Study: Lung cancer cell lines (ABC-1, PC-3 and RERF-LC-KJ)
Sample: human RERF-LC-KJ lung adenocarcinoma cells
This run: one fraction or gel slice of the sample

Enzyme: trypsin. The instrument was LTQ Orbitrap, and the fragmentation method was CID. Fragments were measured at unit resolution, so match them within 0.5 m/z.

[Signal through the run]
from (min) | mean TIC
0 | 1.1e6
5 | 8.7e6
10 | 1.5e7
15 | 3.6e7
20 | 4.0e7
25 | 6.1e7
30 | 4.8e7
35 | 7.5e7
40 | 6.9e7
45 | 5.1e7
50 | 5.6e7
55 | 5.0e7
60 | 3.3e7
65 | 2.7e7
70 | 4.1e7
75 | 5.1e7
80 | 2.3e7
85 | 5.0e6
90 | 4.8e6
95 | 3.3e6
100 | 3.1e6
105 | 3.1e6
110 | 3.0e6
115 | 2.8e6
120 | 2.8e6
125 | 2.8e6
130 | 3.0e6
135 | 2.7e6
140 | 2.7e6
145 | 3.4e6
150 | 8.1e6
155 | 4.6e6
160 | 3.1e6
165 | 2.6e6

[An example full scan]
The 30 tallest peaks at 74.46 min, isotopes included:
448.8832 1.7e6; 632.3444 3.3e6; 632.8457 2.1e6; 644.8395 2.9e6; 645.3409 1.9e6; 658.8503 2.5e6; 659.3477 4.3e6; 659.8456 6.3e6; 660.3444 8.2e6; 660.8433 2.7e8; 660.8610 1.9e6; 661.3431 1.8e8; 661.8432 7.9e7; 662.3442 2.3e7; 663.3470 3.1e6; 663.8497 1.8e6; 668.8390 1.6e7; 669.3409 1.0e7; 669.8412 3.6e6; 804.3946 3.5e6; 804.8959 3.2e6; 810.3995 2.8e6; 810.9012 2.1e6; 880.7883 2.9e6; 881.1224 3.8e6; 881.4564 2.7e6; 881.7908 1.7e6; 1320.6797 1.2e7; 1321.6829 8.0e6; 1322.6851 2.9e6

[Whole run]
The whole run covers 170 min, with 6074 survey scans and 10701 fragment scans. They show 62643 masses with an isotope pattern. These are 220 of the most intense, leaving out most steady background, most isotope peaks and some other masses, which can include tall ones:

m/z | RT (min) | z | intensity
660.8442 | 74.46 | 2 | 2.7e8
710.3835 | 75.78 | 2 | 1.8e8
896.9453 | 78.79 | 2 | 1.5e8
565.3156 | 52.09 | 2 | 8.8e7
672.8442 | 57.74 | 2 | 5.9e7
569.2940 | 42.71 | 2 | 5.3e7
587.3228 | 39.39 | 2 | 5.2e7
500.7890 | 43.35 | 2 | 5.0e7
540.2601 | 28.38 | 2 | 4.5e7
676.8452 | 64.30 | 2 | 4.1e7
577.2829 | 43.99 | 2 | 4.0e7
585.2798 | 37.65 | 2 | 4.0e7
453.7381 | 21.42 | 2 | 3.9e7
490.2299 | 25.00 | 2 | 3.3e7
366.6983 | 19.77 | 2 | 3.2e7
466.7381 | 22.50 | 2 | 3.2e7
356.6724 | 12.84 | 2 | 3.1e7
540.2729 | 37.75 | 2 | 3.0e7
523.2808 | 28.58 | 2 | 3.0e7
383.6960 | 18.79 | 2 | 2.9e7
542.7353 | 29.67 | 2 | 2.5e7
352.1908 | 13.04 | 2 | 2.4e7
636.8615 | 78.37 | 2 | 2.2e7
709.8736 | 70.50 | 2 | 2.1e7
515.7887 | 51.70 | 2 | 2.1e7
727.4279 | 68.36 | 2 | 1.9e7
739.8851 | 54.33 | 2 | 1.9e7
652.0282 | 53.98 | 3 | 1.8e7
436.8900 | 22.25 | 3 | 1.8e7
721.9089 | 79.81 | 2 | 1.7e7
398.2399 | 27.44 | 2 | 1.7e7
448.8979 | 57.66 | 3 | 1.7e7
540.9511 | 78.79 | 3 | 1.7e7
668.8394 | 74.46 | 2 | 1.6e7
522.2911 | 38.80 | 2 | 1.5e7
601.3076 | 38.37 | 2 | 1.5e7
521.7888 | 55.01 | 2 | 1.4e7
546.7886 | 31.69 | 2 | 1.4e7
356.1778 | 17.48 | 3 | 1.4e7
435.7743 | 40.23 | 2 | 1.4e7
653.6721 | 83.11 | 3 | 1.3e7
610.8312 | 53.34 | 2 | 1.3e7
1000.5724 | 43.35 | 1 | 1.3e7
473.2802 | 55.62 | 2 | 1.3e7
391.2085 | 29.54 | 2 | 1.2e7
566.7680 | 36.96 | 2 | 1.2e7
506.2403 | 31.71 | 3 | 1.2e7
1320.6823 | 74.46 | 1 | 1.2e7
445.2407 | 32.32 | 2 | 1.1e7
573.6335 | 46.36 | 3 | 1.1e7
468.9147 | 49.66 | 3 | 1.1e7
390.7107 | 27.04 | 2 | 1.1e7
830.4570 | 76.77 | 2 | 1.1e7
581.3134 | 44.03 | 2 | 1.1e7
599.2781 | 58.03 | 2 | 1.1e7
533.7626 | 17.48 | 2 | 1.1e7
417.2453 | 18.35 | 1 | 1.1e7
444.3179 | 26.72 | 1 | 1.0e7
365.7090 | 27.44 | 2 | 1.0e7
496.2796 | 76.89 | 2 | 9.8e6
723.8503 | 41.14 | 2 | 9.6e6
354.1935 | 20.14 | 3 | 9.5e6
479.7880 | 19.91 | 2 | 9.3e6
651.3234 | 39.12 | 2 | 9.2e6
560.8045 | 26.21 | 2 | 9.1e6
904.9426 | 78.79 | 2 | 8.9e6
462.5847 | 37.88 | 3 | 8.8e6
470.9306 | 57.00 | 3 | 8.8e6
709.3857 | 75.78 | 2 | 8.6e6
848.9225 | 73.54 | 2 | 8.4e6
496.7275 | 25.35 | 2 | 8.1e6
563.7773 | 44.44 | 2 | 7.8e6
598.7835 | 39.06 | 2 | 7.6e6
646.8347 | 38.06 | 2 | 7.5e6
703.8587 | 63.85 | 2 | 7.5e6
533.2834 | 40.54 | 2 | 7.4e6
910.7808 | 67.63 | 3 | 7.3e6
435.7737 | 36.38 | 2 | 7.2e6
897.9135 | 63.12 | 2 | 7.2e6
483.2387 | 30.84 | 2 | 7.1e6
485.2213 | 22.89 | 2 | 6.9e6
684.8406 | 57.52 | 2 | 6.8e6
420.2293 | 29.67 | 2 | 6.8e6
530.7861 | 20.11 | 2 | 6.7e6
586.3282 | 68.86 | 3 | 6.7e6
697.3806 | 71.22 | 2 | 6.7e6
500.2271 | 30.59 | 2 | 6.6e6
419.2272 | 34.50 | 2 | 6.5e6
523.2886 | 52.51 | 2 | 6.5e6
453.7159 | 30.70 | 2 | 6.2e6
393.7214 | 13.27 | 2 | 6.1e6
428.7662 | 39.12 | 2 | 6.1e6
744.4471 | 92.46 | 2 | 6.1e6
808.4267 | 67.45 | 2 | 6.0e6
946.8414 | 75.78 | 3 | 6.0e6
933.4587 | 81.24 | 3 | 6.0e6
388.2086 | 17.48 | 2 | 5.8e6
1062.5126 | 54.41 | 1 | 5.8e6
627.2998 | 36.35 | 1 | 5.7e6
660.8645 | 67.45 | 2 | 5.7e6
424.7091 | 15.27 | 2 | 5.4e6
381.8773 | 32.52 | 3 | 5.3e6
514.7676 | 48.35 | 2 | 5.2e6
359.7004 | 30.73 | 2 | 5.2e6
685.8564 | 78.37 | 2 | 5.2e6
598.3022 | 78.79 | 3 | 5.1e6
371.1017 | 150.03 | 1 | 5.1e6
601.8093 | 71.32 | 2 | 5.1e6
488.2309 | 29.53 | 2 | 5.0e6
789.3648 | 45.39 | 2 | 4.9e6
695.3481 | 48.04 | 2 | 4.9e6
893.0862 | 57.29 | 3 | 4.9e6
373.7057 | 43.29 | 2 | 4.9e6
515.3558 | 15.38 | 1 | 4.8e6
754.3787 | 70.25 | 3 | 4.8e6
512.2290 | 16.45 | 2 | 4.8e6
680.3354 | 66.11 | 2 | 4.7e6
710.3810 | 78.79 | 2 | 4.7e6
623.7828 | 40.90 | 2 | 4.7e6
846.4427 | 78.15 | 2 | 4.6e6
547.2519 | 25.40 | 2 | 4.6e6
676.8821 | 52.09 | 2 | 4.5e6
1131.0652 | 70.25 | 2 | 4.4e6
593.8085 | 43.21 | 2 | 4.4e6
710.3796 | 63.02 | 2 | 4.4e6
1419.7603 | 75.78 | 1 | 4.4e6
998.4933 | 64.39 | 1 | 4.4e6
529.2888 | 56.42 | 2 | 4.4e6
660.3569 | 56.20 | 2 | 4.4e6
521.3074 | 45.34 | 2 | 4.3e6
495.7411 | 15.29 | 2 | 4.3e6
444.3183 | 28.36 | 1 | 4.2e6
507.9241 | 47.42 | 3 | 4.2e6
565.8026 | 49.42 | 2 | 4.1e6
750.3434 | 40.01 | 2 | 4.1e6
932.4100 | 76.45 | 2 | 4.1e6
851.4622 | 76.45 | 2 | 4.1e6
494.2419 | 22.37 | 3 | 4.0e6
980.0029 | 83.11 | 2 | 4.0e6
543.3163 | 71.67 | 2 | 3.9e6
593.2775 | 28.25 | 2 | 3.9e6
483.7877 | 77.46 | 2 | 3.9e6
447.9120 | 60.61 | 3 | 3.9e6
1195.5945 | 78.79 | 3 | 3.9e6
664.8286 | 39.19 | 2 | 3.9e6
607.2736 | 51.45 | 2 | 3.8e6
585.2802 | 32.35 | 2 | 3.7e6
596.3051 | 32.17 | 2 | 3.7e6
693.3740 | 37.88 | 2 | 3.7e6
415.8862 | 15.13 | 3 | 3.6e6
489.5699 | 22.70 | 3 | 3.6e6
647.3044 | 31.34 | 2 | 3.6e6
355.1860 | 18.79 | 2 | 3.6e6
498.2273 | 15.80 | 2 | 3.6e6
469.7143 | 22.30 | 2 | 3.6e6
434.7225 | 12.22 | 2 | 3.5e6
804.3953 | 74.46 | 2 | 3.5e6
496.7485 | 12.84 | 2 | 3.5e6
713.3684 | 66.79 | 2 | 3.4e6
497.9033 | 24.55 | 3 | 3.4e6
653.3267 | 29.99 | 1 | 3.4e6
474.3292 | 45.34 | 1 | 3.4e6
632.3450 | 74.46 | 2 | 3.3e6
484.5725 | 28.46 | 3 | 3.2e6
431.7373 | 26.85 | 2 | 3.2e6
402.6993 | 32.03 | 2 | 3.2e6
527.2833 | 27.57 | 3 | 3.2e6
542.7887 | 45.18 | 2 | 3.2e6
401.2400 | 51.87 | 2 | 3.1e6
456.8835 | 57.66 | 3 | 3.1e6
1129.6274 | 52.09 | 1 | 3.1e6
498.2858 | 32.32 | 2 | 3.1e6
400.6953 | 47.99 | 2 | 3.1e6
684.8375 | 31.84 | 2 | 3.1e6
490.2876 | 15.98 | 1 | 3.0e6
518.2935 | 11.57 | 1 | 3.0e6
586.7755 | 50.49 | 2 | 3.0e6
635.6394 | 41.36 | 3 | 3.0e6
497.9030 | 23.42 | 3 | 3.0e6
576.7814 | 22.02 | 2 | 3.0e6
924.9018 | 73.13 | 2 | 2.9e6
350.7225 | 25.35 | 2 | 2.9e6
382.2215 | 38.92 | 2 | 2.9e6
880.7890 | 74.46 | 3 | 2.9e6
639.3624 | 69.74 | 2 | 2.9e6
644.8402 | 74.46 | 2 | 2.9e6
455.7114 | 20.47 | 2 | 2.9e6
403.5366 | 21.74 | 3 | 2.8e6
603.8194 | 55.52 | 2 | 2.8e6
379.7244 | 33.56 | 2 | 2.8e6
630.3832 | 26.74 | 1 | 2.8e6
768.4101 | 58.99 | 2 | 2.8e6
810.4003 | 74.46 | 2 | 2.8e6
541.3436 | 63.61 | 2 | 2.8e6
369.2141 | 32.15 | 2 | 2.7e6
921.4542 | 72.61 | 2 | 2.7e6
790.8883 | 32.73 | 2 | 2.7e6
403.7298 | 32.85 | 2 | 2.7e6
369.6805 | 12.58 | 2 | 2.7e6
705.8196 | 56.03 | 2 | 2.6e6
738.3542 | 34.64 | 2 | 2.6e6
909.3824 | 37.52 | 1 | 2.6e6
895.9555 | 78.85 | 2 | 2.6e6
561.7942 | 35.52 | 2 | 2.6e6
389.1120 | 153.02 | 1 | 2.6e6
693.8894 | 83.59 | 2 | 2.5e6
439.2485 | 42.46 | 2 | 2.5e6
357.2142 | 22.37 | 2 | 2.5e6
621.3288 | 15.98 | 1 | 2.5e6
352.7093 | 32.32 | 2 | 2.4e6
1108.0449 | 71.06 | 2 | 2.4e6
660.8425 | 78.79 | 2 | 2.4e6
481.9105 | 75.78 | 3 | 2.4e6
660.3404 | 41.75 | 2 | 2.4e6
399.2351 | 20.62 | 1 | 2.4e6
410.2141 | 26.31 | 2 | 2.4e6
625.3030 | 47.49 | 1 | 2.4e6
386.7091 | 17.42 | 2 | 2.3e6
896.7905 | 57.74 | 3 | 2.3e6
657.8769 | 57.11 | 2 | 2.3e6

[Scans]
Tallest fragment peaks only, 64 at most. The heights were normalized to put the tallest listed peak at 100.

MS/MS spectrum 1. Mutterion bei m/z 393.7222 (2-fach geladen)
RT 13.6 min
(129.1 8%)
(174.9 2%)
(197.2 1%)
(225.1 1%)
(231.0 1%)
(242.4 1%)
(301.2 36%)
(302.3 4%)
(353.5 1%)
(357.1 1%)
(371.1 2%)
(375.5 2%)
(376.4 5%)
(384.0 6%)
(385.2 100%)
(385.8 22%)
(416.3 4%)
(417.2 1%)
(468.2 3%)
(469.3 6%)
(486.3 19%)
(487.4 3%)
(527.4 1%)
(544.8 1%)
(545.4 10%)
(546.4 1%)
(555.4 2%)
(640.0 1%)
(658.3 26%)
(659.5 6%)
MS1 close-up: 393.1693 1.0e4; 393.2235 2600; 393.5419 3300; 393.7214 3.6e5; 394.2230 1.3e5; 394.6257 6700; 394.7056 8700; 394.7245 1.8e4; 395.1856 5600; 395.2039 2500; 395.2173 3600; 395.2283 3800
Fragment assignments:
m/z 301.2: y3 +GPK
m/z 416.3: y4 +D
m/z 545.4: y5 +E
m/z 658.3: y6 +L
m/z 486.3: b4
m/z 129.1: y1-H2O
m/z 468.2: b4-H2O
m/z 469.3: b4-NH3
m/z 385.2: p-H2O(2+)
m/z 417.2: y4 13C
m/z 487.4: b4 13C
m/z 546.4: y5 13C
m/z 659.5: y6 13C
Candidates: {"KLEDGPK": 0.99}
Source protein: Elongation factor 1-alpha 1 (EEF1A1, P68104) (or a close relative)

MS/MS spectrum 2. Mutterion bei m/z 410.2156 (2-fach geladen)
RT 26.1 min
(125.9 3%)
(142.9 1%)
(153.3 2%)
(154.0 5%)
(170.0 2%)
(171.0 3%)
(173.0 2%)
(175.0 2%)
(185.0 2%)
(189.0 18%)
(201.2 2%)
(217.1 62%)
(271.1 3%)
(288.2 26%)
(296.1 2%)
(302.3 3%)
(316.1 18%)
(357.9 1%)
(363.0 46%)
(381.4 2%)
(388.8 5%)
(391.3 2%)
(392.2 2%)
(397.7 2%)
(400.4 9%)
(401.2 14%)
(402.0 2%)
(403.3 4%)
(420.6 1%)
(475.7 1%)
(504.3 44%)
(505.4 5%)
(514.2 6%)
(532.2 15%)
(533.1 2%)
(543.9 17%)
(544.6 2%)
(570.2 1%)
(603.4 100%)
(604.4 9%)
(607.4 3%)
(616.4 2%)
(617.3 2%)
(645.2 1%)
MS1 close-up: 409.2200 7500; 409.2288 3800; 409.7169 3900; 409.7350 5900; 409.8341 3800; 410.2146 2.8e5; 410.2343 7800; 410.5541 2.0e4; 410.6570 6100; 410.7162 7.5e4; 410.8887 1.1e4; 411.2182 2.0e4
Fragment assignments:
m/z 175.0: y1 +R
m/z 288.2: y2 +L
m/z 403.3: y3 +D
m/z 504.3: y4 +T
m/z 603.4: y5 +V
m/z 302.3: y5(2+)
m/z 217.1: b2 +SE
m/z 316.1: b3 +V
m/z 532.2: b5 +TD
m/z 271.1: y2-NH3
m/z 514.2: b5-H2O
m/z 189.0: a2
m/z 617.3: a6
m/z 401.2: p-H2O(2+)
m/z 505.4: y4 13C
m/z 533.1: b5 13C
m/z 604.4: y5 13C
Candidates: {"SEVTDLR": 0.95}
Source protein: Keratin, type I cytoskeletal 19 (KRT19, P08727) (or a close relative)

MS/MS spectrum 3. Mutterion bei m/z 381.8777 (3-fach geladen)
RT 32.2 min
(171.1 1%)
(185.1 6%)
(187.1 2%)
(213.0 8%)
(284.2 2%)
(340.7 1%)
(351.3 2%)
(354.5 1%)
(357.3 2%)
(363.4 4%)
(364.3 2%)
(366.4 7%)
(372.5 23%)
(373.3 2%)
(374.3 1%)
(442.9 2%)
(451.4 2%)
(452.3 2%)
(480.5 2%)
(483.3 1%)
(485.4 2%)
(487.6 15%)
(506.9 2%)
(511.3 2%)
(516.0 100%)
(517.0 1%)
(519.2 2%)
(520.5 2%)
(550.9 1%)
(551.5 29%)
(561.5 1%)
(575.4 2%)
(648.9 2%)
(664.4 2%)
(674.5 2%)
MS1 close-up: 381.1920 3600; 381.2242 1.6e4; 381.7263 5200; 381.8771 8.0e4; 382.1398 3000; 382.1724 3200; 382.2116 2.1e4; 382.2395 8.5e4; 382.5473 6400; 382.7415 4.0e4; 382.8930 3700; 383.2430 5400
Fragment assignments:
m/z 674.5: y5
m/z 487.6: y8(2+) +AEV
m/z 516.0: y9(2+) +G
m/z 357.3: y3-NH3
m/z 506.9: y9-H2O(2+)
Candidates: {"IGAEVYHNLK": 0.99}
Source protein: Alpha-enolase (ENO1, P06733)

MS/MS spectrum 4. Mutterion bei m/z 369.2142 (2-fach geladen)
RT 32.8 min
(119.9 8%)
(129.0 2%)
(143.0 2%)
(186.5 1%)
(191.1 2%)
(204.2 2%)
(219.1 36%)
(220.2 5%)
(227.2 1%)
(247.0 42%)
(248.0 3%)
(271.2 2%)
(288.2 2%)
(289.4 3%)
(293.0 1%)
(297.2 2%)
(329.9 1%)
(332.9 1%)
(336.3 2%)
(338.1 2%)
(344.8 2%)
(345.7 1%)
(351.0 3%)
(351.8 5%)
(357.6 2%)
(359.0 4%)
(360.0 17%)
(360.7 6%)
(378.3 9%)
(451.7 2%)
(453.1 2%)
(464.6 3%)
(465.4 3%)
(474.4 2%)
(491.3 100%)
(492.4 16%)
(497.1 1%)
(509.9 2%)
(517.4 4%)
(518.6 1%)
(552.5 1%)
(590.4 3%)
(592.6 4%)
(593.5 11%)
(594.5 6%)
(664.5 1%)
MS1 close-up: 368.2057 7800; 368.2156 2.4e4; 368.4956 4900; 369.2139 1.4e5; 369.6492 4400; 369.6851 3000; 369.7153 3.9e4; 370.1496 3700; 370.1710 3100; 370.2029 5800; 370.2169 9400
Fragment assignments:
m/z 378.3: y4
m/z 491.3: y5 +L
m/z 590.4: y6 +V
m/z 247.0: b2 +FV
m/z 474.4: y5-NH3
m/z 219.1: a2
m/z 492.4: y5 13C
Candidates: {"FVLSSGK": 0.90}
Source protein: Calreticulin (CALR, P27797)

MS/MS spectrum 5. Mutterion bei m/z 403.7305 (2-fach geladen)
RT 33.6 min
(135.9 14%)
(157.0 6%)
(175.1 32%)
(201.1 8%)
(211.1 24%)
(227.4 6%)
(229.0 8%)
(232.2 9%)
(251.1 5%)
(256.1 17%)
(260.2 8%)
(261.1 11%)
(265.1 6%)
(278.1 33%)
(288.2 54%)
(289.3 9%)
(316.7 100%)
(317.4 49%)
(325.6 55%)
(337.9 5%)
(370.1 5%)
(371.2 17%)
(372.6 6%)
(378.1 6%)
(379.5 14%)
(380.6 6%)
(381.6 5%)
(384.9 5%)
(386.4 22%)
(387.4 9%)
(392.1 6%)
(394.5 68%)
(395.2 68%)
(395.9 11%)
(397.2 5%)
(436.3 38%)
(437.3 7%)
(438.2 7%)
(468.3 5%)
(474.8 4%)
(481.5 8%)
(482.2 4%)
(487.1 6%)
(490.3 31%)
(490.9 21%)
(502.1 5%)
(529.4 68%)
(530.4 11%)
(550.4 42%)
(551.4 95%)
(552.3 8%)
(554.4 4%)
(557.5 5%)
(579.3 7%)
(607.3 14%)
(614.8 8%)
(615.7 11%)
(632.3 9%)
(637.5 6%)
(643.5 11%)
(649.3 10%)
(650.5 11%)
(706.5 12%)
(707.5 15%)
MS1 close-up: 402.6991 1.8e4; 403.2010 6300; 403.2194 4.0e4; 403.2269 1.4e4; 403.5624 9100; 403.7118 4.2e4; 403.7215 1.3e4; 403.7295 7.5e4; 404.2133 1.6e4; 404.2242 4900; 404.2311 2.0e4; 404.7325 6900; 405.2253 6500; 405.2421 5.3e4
Fragment assignments:
m/z 175.1: y1 +R
m/z 232.2: y2 +G
m/z 551.4: y5 +VGY
m/z 650.5: y6 +V
m/z 707.5: y7 +G
m/z 256.1: b3 +VGV
m/z 632.3: b7
m/z 394.5: p-H2O(2+)
m/z 552.3: y5 13C
Candidates: {"VGVVGYGR": 0.98}
Source protein: Aspartate dehydrogenase domain-containing protein (ASPDH, A6ND91)

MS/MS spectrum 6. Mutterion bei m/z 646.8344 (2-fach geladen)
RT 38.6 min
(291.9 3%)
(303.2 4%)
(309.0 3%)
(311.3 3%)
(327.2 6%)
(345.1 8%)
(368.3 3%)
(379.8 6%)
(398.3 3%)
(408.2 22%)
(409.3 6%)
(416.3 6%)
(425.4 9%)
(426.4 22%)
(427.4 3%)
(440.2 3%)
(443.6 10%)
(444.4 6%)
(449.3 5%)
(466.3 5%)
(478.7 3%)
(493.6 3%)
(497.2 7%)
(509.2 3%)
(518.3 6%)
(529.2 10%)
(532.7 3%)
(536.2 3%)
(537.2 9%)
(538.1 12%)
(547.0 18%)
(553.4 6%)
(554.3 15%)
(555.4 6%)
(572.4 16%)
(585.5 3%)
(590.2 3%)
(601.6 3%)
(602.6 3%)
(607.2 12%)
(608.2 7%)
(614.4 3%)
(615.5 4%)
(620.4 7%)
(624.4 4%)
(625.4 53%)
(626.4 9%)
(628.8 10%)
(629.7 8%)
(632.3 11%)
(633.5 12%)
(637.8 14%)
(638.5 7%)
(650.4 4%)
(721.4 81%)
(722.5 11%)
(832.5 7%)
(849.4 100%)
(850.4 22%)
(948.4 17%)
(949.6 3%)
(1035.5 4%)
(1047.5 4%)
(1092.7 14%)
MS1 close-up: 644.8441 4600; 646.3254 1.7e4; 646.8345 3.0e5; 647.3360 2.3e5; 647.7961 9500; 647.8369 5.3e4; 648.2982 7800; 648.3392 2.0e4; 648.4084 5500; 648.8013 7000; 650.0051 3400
Fragment assignments:
m/z 303.2: y3 +GAR
m/z 466.3: y4 +Y
m/z 553.4: y5 +S
m/z 650.4: y6 +P
m/z 721.4: y7 +A
m/z 849.4: y8 +Q
m/z 425.4: y8(2+)
m/z 948.4: y9 +V
m/z 1035.5: y10 +S
m/z 1092.7: y11 +G
m/z 547.0: y11(2+)
m/z 345.1: b4
m/z 444.4: b5 +V
m/z 572.4: b6 +Q
m/z 1047.5: b11
m/z 449.3: y4-NH3
m/z 536.2: y5-NH3
m/z 632.3: y6-H2O
m/z 327.2: b4-H2O
m/z 426.4: b5-H2O
m/z 554.3: b6-H2O
m/z 625.4: b7-H2O
m/z 637.8: p-H2O(2+)
m/z 427.4: b5-H2O 13C
m/z 850.4: y8 13C
m/z 949.6: y9 13C
Candidates: {"SLGSVQAPSYGAR": 0.99}
Source protein: Keratin, type I cytoskeletal 18 (KRT18, P05783) (or a close relative)

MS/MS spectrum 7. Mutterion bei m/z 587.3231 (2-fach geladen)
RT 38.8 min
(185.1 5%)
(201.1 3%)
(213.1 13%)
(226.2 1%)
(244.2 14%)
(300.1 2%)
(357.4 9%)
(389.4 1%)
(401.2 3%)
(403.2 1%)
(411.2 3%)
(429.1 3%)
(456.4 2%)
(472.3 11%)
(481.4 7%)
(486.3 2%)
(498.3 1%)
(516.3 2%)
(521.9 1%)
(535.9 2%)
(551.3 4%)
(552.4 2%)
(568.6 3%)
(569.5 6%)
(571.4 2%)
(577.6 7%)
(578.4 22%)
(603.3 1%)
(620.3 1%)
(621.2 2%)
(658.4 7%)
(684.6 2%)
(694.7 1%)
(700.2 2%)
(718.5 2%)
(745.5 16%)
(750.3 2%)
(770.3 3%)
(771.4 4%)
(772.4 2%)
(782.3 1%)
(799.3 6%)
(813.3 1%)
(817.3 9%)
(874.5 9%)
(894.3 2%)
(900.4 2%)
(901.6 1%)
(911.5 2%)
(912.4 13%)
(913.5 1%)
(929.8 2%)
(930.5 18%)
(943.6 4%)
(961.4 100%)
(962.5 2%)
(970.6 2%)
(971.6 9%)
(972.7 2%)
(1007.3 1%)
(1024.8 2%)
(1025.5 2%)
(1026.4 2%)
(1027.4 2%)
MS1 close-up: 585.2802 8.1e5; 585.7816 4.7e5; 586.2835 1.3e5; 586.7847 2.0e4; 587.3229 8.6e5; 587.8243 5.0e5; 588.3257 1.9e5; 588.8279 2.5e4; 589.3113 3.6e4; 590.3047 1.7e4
Fragment assignments:
m/z 244.2: y2 +PK
m/z 357.4: y3 +L
m/z 456.4: y4 +V
m/z 658.4: y6 +SD
m/z 745.5: y7 +S
m/z 874.5: y8 +E
m/z 961.4: y9 +S
m/z 481.4: y9(2+)
m/z 213.1: b2 +LV
m/z 300.1: b3 +S
m/z 718.5: b7
m/z 817.3: b8 +V
m/z 930.5: b9 +L
m/z 943.6: y9-H2O
m/z 472.3: y9-H2O(2+)
m/z 411.2: b4-H2O
m/z 799.3: b8-H2O
m/z 912.4: b9-H2O
m/z 185.1: a2
m/z 401.2: a4
m/z 578.4: p-H2O(2+)
m/z 913.5: b9-H2O 13C
m/z 962.5: y9 13C
Candidates: {"LVSESSDVLPK": 0.99}
Source protein: Keratin, type II cytoskeletal 8 (KRT8, P05787) (or a close relative)

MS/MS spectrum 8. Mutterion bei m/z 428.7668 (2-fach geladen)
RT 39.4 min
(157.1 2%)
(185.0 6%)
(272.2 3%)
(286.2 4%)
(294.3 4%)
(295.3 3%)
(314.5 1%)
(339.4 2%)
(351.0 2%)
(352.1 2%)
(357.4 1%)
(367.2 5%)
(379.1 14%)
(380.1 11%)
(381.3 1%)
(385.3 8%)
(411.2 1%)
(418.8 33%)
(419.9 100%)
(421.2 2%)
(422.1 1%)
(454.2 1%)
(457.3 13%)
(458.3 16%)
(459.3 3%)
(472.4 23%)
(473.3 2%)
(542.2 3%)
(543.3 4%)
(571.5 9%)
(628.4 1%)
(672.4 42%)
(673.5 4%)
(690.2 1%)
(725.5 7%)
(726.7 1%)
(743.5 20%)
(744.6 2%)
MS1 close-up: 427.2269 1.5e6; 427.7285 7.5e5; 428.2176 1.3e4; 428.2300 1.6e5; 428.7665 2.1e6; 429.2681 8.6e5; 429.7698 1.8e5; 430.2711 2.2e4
Fragment assignments:
m/z 272.2: y2 +PR
m/z 543.3: y5 +ASL
m/z 379.1: y7(2+) +TI
m/z 286.2: a3
m/z 472.4: y4 or b5
m/z 419.9: p-H2O(2+)
Candidates: {"VTIASLPR": 0.95}
Source protein: Inositol 1,4,5-triphosphate receptor associated 2 (IRAG2, Q12912)

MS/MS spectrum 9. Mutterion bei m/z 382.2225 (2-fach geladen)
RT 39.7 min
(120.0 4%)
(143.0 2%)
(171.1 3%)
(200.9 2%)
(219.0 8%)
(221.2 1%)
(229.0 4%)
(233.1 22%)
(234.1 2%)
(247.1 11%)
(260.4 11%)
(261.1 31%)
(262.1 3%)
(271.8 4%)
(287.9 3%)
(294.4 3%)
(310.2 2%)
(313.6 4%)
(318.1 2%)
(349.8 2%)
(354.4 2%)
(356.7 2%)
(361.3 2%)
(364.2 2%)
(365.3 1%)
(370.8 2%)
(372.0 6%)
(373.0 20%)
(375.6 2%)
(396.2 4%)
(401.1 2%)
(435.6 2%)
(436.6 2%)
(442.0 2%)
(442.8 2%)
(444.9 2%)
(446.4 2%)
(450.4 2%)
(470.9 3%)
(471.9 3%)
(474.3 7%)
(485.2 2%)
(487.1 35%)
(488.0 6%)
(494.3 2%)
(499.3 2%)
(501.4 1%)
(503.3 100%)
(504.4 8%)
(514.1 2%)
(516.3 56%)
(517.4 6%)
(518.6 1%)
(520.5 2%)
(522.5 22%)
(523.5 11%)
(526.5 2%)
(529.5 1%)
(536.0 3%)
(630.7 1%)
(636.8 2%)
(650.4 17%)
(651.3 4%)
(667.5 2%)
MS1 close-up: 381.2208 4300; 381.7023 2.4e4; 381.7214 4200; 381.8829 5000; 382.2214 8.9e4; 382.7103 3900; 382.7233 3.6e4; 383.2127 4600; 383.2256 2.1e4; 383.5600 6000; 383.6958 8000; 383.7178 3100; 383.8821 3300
Fragment assignments:
m/z 260.4: y2 +IK
m/z 503.3: y5 +GGE
m/z 650.4: y6 +F
m/z 261.1: b2 +IF
m/z 233.1: a2
m/z 373.0: p-H2O(2+)
m/z 120.0: imm F
m/z 651.3: y6 13C
Candidates: {"IFGGEIK": 0.95}
Source protein: Protein disulfide-isomerase (P4HB, P07237)

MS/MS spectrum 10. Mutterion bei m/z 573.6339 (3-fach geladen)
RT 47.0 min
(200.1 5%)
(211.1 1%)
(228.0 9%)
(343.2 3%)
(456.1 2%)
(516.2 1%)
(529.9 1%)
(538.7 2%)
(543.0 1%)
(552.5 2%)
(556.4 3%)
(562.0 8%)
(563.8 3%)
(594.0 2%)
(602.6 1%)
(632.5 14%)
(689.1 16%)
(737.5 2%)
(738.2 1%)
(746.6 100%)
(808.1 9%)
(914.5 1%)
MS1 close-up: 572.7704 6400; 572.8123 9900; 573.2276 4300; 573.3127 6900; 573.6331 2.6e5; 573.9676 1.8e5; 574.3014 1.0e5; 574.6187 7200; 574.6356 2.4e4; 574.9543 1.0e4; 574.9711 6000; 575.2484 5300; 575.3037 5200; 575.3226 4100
Fragment assignments:
m/z 632.5: y10(2+)
m/z 689.1: y11(2+) +I
m/z 746.6: y12(2+) +D
m/z 228.0: b2 +NL
m/z 343.2: b3 +D
m/z 456.1: b4 +I
m/z 737.5: y12-H2O(2+)
m/z 200.1: a2
Candidates: {"NLDIERPTYTNLNR": 0.90}
Source protein: Tubulin alpha-1B chain (TUBA1B, P68363) (or a close relative)

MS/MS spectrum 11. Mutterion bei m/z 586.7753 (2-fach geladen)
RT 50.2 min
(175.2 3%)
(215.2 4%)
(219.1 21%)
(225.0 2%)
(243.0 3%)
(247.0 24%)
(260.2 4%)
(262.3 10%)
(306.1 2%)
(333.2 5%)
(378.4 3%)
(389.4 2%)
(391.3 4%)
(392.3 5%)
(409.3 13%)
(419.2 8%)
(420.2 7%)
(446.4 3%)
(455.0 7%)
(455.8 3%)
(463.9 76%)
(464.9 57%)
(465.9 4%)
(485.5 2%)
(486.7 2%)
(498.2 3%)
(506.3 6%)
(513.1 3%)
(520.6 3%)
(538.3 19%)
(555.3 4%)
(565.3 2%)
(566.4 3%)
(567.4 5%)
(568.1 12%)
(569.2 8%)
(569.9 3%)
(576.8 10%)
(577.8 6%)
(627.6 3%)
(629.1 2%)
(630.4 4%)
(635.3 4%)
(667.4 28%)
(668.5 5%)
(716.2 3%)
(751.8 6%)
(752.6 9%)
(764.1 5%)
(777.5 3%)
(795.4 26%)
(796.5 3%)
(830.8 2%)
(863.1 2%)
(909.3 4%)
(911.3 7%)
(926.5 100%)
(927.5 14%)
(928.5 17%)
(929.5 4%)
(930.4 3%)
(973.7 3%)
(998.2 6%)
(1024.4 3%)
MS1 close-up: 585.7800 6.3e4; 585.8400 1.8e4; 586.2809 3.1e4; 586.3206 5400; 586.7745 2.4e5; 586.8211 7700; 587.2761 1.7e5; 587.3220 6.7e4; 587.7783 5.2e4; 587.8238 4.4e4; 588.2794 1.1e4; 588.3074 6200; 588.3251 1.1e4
Fragment assignments:
m/z 175.2: y1 +R
m/z 262.3: y2 +S
m/z 409.3: y3 +F
m/z 538.3: y4 +E
m/z 667.4: y5 +E
m/z 795.4: y6 +Q
m/z 926.5: y7 +M
m/z 463.9: y7(2+)
m/z 378.4: b3 +FVM
m/z 506.3: b4 +Q
m/z 635.3: b5 +E
m/z 391.3: y3-H2O
m/z 392.3: y3-NH3
m/z 777.5: y6-H2O
m/z 219.1: a2
m/z 668.5: y5 13C
m/z 796.5: y6 13C
m/z 927.5: y7 13C
Candidates: {"FVMQEEFSR": 0.99}
Source protein: Protein disulfide-isomerase A3 (PDIA3, P30101)

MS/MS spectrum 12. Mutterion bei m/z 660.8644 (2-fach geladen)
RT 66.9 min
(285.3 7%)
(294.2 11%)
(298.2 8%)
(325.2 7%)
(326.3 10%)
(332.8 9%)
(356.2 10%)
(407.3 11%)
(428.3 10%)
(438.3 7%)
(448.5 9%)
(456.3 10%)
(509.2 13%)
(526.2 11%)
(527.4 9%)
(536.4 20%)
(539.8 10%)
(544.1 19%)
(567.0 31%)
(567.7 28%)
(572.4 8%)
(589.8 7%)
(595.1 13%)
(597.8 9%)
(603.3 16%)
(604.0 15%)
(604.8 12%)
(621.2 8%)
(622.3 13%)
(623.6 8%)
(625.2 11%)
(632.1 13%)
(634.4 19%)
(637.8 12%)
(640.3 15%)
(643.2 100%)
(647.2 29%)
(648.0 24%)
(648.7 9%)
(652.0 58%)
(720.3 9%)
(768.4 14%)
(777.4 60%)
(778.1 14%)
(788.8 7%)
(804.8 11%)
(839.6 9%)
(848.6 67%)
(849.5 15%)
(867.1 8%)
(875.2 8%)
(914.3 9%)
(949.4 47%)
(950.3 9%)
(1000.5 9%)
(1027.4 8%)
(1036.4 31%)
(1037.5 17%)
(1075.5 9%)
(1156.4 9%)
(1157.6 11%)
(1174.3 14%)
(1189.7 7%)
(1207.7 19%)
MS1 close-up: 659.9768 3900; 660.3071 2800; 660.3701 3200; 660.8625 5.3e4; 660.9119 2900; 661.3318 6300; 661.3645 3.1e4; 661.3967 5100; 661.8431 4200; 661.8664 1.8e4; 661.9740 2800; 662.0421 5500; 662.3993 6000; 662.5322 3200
Fragment assignments:
m/z 294.2: y2 +FK
m/z 407.3: y3 +L
m/z 536.4: y4 +E
m/z 777.4: y6 +IQ
m/z 848.6: y7 +A
m/z 949.4: y8 +T
m/z 1036.4: y9 +S
m/z 1207.7: y11 +GN
m/z 285.3: b3 +IGN
m/z 544.1: b6 +STA
m/z 914.3: b9 +IQE
m/z 1027.4: b10 +L
m/z 647.2: y5-NH3
m/z 567.0: y10-H2O(2+)
m/z 1189.7: y11-H2O
m/z 526.2: b6-H2O
m/z 640.3: b7-NH3
m/z 768.4: b8-NH3
m/z 1156.4: b11-H2O
m/z 652.0: p-H2O(2+)
m/z 849.5: y7 13C
m/z 950.3: y8 13C
m/z 1037.5: y9 13C
Candidates: {"IGNSTAIQELFK": 0.99}
Source protein: Tubulin beta chain (TUBB, P07437) (or a close relative)

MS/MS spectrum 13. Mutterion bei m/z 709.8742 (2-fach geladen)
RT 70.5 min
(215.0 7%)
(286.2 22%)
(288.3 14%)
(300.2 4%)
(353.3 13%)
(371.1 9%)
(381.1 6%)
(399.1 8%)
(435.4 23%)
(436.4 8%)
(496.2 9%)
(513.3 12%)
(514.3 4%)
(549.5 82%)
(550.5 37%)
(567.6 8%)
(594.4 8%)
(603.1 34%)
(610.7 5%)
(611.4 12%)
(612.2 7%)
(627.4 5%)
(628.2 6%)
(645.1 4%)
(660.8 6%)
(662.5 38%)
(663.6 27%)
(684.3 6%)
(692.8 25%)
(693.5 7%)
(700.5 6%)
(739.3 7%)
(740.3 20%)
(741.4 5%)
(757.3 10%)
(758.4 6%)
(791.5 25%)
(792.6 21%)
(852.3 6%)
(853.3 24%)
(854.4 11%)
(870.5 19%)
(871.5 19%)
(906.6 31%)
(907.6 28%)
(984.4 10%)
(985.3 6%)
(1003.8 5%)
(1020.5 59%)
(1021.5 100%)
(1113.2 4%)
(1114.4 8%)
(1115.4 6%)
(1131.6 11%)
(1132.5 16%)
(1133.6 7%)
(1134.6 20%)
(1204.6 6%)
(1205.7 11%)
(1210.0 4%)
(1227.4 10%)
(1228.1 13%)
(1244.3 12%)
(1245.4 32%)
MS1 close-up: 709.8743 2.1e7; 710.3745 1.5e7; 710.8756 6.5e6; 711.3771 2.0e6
Fragment assignments:
m/z 288.3: y2 +LR
m/z 435.4: y3 +F
m/z 549.5: y4 +N
m/z 662.5: y5 +I
m/z 791.5: y6 +E
m/z 906.6: y7 +D
m/z 1020.5: y8 +N
m/z 567.6: y9(2+) +L
m/z 603.1: y10(2+) +A
m/z 286.2: b3 +VDA
m/z 513.3: b5 +LN
m/z 757.3: b7 +DE
m/z 870.5: b8 +I
m/z 984.4: b9 +N
m/z 1131.6: b10 +F
m/z 611.4: b6-NH3
m/z 739.3: b7-H2O
m/z 740.3: b7-NH3
m/z 852.3: b8-H2O
m/z 436.4: y3 13C
m/z 514.3: b5 13C
m/z 550.5: y4 13C
m/z 741.4: b7-NH3 13C
m/z 758.4: b7 13C
m/z 985.3: b9 13C
Candidates: {"VDALNDEINFLR": 0.90}
Source protein: Keratin, type II cytoskeletal 7 (KRT7, P08729) (or a close relative)

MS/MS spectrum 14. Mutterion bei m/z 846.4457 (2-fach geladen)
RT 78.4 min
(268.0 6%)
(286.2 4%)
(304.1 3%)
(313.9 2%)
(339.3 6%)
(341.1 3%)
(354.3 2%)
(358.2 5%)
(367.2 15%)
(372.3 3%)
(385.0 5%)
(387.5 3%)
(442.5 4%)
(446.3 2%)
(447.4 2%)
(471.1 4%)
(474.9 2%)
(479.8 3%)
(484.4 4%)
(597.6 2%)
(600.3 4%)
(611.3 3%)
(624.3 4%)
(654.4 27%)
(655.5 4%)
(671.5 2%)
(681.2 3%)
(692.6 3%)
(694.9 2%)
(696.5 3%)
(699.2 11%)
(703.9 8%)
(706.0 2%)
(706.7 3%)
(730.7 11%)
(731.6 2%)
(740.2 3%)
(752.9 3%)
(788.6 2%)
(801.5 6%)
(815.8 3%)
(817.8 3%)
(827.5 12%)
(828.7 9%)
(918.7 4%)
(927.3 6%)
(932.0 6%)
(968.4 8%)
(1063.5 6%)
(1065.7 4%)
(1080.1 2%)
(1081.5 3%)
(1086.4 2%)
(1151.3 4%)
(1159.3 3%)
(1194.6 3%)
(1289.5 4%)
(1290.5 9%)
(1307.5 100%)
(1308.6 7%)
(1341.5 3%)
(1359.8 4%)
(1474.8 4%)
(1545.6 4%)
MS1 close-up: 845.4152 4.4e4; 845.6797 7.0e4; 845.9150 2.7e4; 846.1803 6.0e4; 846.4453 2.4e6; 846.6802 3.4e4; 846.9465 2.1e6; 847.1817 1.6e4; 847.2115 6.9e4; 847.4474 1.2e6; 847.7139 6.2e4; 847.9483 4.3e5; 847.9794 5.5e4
Fragment assignments:
m/z 968.4: y8
m/z 1307.5: y11 +PEL
m/z 654.4: y11(2+)
m/z 703.9: y12(2+) +V
m/z 286.2: b3 +ALT
m/z 385.0: b4 +V
m/z 1359.8: b12
m/z 1474.8: b13 +D
m/z 1545.6: b14 +A
m/z 1289.5: y11-H2O
m/z 1290.5: y11-NH3
m/z 268.0: b3-H2O
m/z 367.2: b4-H2O
m/z 1194.6: b11-H2O
m/z 1341.5: b12-H2O
m/z 1308.6: y11 13C
Candidates: {"ALTVPELTQQMFDAK": 0.90}
Source protein: Tubulin beta-4B chain (TUBB4B, P68371) (or a close relative)

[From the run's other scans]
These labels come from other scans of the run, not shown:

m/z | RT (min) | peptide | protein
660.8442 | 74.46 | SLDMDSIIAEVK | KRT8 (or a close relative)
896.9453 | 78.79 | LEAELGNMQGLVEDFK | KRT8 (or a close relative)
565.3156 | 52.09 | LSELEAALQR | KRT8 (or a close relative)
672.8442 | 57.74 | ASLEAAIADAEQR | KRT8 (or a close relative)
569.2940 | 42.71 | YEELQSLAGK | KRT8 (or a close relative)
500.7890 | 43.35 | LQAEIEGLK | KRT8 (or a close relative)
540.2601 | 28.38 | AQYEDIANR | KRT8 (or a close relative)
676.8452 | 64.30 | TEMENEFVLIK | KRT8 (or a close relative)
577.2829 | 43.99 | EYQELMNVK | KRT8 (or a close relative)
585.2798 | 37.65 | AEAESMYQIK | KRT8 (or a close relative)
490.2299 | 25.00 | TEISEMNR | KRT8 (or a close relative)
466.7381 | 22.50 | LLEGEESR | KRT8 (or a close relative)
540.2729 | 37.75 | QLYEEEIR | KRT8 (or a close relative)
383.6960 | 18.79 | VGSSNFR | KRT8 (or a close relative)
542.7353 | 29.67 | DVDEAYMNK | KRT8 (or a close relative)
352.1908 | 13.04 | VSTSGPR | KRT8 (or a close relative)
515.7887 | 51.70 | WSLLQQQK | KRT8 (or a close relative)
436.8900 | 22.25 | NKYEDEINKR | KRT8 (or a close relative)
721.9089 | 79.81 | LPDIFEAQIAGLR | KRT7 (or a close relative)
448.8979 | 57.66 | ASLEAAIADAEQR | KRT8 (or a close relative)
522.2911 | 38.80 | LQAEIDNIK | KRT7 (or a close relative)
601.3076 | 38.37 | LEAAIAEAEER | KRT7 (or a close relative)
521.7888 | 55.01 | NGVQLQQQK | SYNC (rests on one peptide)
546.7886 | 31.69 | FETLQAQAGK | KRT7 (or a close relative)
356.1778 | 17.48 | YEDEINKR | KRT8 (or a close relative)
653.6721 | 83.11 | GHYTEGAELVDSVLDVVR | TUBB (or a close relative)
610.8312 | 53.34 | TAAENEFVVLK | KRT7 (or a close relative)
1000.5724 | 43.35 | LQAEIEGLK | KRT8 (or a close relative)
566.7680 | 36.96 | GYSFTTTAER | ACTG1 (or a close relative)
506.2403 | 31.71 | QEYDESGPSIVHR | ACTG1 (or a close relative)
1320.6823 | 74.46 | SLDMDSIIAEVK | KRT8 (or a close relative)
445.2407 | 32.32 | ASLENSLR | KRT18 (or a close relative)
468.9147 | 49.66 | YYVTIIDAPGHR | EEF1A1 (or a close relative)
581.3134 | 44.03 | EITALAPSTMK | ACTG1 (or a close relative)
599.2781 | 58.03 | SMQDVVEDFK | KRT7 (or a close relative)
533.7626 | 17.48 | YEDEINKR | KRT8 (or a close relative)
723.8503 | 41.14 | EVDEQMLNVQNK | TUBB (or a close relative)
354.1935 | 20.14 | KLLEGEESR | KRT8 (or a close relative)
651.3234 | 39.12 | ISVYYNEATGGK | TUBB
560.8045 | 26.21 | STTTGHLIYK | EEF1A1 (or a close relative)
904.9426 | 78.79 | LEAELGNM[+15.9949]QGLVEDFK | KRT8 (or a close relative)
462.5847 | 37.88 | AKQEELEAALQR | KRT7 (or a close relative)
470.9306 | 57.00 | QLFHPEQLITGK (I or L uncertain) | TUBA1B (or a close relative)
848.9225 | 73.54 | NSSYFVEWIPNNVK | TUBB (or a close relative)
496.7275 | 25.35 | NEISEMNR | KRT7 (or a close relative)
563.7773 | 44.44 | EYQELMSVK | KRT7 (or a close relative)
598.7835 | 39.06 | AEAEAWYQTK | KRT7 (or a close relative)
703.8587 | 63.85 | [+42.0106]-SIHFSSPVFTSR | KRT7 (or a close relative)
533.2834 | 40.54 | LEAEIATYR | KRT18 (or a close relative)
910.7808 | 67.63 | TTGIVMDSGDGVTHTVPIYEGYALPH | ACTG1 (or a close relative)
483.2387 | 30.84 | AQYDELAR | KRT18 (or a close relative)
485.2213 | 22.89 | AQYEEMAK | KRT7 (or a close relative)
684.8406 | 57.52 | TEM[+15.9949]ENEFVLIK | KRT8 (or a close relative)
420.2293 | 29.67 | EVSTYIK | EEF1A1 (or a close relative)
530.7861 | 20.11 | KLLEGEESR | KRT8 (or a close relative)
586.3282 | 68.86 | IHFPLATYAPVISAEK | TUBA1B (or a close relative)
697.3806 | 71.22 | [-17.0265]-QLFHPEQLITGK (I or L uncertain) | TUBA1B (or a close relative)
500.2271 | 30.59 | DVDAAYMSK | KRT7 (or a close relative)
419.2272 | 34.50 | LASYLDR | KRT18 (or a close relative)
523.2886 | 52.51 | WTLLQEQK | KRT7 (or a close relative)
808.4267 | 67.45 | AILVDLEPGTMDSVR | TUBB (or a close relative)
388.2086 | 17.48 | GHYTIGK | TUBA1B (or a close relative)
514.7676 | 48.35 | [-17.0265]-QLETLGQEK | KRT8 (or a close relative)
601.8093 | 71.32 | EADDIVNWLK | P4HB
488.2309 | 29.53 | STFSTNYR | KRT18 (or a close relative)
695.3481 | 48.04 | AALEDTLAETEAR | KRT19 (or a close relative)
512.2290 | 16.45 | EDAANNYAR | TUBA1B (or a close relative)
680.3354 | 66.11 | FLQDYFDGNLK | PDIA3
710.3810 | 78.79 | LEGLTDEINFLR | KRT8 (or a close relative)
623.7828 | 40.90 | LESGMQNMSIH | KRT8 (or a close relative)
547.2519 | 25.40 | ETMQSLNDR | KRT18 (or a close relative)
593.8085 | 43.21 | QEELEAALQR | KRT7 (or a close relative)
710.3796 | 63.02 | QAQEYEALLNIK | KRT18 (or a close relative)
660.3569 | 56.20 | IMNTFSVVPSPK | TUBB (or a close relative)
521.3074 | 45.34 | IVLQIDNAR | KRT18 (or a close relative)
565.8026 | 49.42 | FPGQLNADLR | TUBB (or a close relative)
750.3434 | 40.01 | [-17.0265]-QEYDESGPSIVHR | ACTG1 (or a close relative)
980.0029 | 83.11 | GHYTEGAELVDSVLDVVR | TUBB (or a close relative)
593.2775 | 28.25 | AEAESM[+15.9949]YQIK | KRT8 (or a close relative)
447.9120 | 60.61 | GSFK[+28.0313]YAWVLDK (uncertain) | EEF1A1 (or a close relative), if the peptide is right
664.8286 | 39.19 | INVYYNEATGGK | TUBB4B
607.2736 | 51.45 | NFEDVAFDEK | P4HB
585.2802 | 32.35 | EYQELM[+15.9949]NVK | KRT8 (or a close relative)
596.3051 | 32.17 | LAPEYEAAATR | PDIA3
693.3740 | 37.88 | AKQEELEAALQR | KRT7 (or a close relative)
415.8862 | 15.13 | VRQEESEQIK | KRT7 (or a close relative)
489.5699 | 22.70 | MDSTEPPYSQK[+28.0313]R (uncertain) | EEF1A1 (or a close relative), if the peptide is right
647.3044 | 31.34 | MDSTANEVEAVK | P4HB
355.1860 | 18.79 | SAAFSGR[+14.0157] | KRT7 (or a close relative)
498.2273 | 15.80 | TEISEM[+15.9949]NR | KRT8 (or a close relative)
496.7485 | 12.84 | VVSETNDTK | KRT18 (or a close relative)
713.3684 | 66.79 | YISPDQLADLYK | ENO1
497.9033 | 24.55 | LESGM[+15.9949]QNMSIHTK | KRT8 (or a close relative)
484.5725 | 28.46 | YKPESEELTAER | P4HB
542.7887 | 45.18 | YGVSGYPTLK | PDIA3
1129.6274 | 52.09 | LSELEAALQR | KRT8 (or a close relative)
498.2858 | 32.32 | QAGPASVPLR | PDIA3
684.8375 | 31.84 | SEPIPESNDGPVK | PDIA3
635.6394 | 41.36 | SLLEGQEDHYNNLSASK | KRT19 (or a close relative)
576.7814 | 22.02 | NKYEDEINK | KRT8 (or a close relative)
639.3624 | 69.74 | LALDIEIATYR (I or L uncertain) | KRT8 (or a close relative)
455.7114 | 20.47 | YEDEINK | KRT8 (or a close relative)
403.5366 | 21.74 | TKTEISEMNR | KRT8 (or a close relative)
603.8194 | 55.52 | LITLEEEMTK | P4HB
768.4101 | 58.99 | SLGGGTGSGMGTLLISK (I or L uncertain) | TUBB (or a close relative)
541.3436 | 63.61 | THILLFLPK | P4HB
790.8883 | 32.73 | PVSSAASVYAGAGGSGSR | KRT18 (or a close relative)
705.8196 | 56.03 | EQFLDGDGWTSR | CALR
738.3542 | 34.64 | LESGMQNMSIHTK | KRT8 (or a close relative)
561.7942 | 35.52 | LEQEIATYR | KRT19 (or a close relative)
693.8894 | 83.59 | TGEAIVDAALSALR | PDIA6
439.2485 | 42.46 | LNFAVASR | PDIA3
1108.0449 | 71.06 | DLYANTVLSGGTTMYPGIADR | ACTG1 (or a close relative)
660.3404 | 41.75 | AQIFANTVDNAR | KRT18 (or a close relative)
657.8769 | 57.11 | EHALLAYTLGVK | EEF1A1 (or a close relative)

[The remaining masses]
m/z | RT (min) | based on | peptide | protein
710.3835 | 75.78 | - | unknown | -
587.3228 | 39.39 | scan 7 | LVSESSDVLPK | KRT8 (or a close relative)
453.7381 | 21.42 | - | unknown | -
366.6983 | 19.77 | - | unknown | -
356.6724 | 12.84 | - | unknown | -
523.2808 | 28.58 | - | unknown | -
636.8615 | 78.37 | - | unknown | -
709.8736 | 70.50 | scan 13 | VDALNDEINFLR | KRT7 (or a close relative)
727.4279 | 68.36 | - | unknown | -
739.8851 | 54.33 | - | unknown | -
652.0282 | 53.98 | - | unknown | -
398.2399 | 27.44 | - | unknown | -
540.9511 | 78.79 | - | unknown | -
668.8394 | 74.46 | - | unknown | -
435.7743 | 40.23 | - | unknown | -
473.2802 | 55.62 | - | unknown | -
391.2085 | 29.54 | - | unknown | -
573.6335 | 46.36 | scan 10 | NLDIERPTYTNLNR | TUBA1B (or a close relative)
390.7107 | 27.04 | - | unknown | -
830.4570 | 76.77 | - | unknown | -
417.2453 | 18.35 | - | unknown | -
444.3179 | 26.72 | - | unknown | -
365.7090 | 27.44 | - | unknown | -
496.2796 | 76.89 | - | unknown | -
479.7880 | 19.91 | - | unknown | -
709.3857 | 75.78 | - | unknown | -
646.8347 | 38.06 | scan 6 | SLGSVQAPSYGAR | KRT18 (or a close relative)
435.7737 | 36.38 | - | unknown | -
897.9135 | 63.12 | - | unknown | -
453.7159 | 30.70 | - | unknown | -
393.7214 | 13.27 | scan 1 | KLEDGPK | EEF1A1 (or a close relative)
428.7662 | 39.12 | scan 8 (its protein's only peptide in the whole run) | VTIASLPR | IRAG2 (rests on one peptide)
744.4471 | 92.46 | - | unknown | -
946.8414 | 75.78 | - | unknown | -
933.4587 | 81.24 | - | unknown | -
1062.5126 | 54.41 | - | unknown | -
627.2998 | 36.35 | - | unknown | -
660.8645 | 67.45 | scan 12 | IGNSTAIQELFK | TUBB (or a close relative)
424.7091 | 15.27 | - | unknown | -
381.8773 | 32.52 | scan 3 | IGAEVYHNLK | ENO1
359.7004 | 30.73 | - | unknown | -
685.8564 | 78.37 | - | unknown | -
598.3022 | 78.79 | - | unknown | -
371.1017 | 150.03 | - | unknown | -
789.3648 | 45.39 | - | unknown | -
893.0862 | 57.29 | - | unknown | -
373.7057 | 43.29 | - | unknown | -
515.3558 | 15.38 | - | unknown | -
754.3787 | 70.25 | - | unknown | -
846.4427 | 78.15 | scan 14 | ALTVPELTQQMFDAK | TUBB4B (or a close relative)
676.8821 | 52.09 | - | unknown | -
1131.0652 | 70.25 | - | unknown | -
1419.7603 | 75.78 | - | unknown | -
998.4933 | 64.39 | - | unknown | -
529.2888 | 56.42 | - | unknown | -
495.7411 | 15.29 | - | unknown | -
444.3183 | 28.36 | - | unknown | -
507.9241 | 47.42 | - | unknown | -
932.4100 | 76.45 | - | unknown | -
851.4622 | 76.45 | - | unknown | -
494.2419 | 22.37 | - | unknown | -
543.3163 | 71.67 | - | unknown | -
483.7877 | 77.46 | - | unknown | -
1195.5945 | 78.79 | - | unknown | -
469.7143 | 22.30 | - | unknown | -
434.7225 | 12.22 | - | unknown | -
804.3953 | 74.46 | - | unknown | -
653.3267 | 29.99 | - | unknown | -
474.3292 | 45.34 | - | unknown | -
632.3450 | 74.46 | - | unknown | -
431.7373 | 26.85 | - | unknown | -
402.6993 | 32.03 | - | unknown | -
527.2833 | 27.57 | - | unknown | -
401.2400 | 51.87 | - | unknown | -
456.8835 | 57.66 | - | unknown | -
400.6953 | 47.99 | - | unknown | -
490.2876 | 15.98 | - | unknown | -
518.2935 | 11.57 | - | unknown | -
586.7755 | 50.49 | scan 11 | FVMQEEFSR | PDIA3
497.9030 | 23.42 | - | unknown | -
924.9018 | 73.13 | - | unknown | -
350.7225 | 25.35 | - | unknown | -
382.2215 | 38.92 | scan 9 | IFGGEIK | P4HB
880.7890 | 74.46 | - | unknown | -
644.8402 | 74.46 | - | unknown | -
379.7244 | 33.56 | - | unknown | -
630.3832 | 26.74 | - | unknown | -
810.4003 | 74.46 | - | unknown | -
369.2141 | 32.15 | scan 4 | FVLSSGK | CALR
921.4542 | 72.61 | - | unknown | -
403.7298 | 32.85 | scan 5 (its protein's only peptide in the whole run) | VGVVGYGR | ASPDH (rests on one peptide)
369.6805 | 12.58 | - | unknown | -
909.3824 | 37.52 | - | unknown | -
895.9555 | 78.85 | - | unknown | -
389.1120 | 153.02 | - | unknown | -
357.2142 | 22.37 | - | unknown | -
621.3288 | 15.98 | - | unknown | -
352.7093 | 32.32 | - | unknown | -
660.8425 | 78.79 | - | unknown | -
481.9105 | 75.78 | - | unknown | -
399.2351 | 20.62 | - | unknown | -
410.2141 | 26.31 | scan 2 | SEVTDLR | KRT19 (or a close relative)
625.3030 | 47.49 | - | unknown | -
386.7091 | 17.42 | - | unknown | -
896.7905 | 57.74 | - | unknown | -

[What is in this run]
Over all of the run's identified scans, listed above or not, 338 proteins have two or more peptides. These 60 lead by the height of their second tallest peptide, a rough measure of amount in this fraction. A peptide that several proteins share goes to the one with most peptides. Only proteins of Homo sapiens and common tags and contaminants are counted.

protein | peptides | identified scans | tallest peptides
Keratin, type II cytoskeletal 8 (KRT8, P05787) | 57 | 532 | 2.7e8 1.5e8 8.8e7
Actin, cytoplasmic 2 (ACTG1, P63261) (or a close relative) | 25 | 117 | 2.9e7 2.0e7 1.8e7
Keratin, type II cytoskeletal 7 (KRT7, P08729) | 30 | 127 | 2.1e7 1.7e7 1.6e7
Elongation factor 1-alpha 1 (EEF1A1, P68104) (or a close relative) | 21 | 68 | 1.4e7 1.4e7 1.1e7
Tubulin beta chain (TUBB, P07437) | 33 | 121 | 9.6e6 9.2e6 8.6e6
Tubulin alpha-1B chain (TUBA1B, P68363) (or a close relative) | 26 | 79 | 1.1e7 8.8e6 8.4e6
Keratin, type I cytoskeletal 18 (KRT18, P05783) | 28 | 92 | 1.1e7 7.5e6 7.4e6
Alpha-enolase (ENO1, P06733) | 18 | 42 | 5.3e6 4.5e6 3.4e6
Tubulin beta-4B chain (TUBB4B, P68371) | 4 | 14 | 4.6e6 3.9e6 1.7e6
Protein disulfide-isomerase (P4HB, P07237) | 30 | 60 | 5.1e6 3.8e6 3.6e6
Protein disulfide-isomerase A3 (PDIA3, P30101) | 25 | 50 | 4.7e6 3.7e6 3.2e6
Trypsin (P00761, Sus scrofa), a common contaminant | 5 | 13 | 1.0e7 3.6e6 8.8e5
Keratin, type I cytoskeletal 19 (KRT19, P08727) | 26 | 46 | 4.9e6 3.0e6 2.6e6
Calreticulin (CALR, P27797) | 25 | 39 | 3.0e6 2.7e6 2.6e6
Aldehyde dehydrogenase 1A1 (ALDH1A1, P00352) | 20 | 27 | 1.9e6 1.7e6 1.7e6
Brain acid soluble protein 1 (BASP1, P80723) | 18 | 30 | 1.8e6 1.6e6 1.6e6
Protein disulfide-isomerase A6 (PDIA6, Q15084) | 14 | 16 | 2.5e6 1.6e6 1.4e6
ATP synthase F(1) complex subunit alpha, mitochondrial (ATP5F1A, P25705) | 17 | 22 | 2.1e6 1.4e6 1.3e6
Elongation factor 1-gamma (EEF1G, P26641) | 14 | 20 | 1.6e6 1.4e6 1.0e6
Heterogeneous nuclear ribonucleoprotein H (HNRNPH1, P31943) | 9 | 14 | 1.6e6 1.3e6 9.5e5
T-complex protein 1 subunit beta (CCT2, P78371) | 16 | 21 | 1.4e6 1.1e6 6.5e5
SERPINE1 mRNA-binding protein 1 (SERBP1, Q8NC51) | 19 | 26 | 1.2e6 9.2e5 8.7e5
Annexin A11 (ANXA11, P50995) | 10 | 15 | 1.0e6 8.7e5 6.7e5
Polypyrimidine tract-binding protein 1 (PTBP1, P26599) | 11 | 16 | 1.4e6 8.4e5 7.9e5
ATP synthase F(1) complex subunit beta, mitochondrial (ATP5F1B, P06576) | 16 | 24 | 9.2e5 8.0e5 7.9e5
D-3-phosphoglycerate dehydrogenase (PHGDH, O43175) | 10 | 10 | 9.8e5 7.9e5 7.0e5
6-phosphogluconate dehydrogenase, decarboxylating (PGD, P52209) | 12 | 13 | 7.2e5 6.9e5 5.2e5
Eukaryotic initiation factor 4A-I (EIF4A1, P60842) | 16 | 22 | 9.6e5 6.4e5 6.3e5
Pyruvate kinase PKM (PKM, P14618) | 19 | 22 | 6.2e5 6.1e5 6.0e5
Glucose-6-phosphate isomerase (GPI, P06744) | 10 | 14 | 8.0e5 6.0e5 5.1e5
T-complex protein 1 subunit eta (CCT7, Q99832) | 14 | 17 | 8.2e5 5.4e5 3.8e5
Nucleosome assembly protein 1-like 1 (NAP1L1, P55209) | 7 | 9 | 7.0e5 5.3e5 1.9e5
Tumor-associated calcium signal transducer 2 (TACSTD2, P09758) | 5 | 7 | 5.3e5 4.7e5 3.8e5
Proliferation-associated protein 2G4 (PA2G4, Q9UQ80) | 12 | 16 | 5.1e5 4.6e5 4.5e5
Glyceraldehyde-3-phosphate dehydrogenase (GAPDH, P04406) | 9 | 12 | 1.9e6 4.6e5 4.5e5
RNA-splicing ligase RtcB homolog (RTCB, Q9Y3I0) | 16 | 19 | 4.9e5 4.4e5 4.1e5
UV excision repair protein RAD23 homolog B (RAD23B, P54727) | 5 | 6 | 4.3e5 4.3e5 3.5e5
Histone-binding protein RBBP4 (RBBP4, Q09028) | 6 | 6 | 4.3e5 4.2e5 1.9e5
Adenylyl cyclase-associated protein 1 (CAP1, Q01518) | 10 | 12 | 5.6e5 4.0e5 3.9e5
Glutamate dehydrogenase 1, mitochondrial (GLUD1, P00367) | 17 | 20 | 4.5e5 3.9e5 3.9e5
26S proteasome regulatory subunit 4 (PSMC1, P62191) | 15 | 17 | 4.8e5 3.9e5 3.8e5
Dihydrolipoyllysine-residue succinyltransferase component of 2-oxoglutarate dehydrogenase complex, mitochondrial (DLST, P36957) | 8 | 10 | 4.0e5 3.9e5 2.6e5
Large ribosomal subunit protein uL4 (RPL4, P36578) | 7 | 7 | 5.6e5 3.9e5 3.1e5
T-complex protein 1 subunit theta (CCT8, P50990) | 16 | 18 | 4.6e5 3.8e5 2.9e5
T-complex protein 1 subunit delta (CCT4, P50991) | 10 | 10 | 4.4e5 3.8e5 3.3e5
Spliceosome RNA helicase DDX39B (DDX39B, Q13838) | 9 | 10 | 7.7e5 3.5e5 3.4e5
eIF5-mimic protein 2 (BZW1, Q7L1Q6) | 5 | 5 | 4.9e5 3.5e5 2.6e5
Rho GTPase-activating protein 1 (ARHGAP1, Q07960) | 9 | 9 | 3.9e5 3.4e5 3.3e5
Thioredoxin domain-containing protein 5 (TXNDC5, Q8NBS9) | 6 | 6 | 3.6e5 3.3e5 1.5e5
Eukaryotic translation initiation factor 2 subunit 3 (EIF2S3, P41091) | 9 | 9 | 3.2e5 3.2e5 2.5e5
Serine hydroxymethyltransferase, mitochondrial (SHMT2, P34897) | 11 | 13 | 3.8e5 3.1e5 3.1e5
Adenosylhomocysteinase (AHCY, P23526) | 11 | 11 | 3.6e5 3.1e5 3.0e5
Dihydrolipoyl dehydrogenase, mitochondrial (DLD, P09622) | 9 | 10 | 3.5e5 3.1e5 2.4e5
L-lactate dehydrogenase A chain (LDHA, P00338) | 5 | 5 | 4.9e5 3.1e5 2.8e5
Eukaryotic translation initiation factor 2 subunit 2 (EIF2S2, P20042) | 9 | 10 | 3.6e5 3.0e5 2.8e5
Methanethiol oxidase (SELENBP1, Q13228) | 8 | 9 | 3.5e5 3.0e5 2.9e5
Tubulin beta-3 chain (TUBB3, Q13509) | 6 | 9 | 4.6e5 3.0e5 2.4e5
26S proteasome non-ATPase regulatory subunit 4 (PSMD4, P55036) | 8 | 10 | 4.0e5 2.9e5 2.7e5
Reticulon-4 (RTN4, Q9NQC3) | 5 | 5 | 3.3e5 2.9e5 1.8e5
Drebrin-like protein (DBNL, Q9UJU6) | 14 | 19 | 3.0e5 2.7e5 2.0e5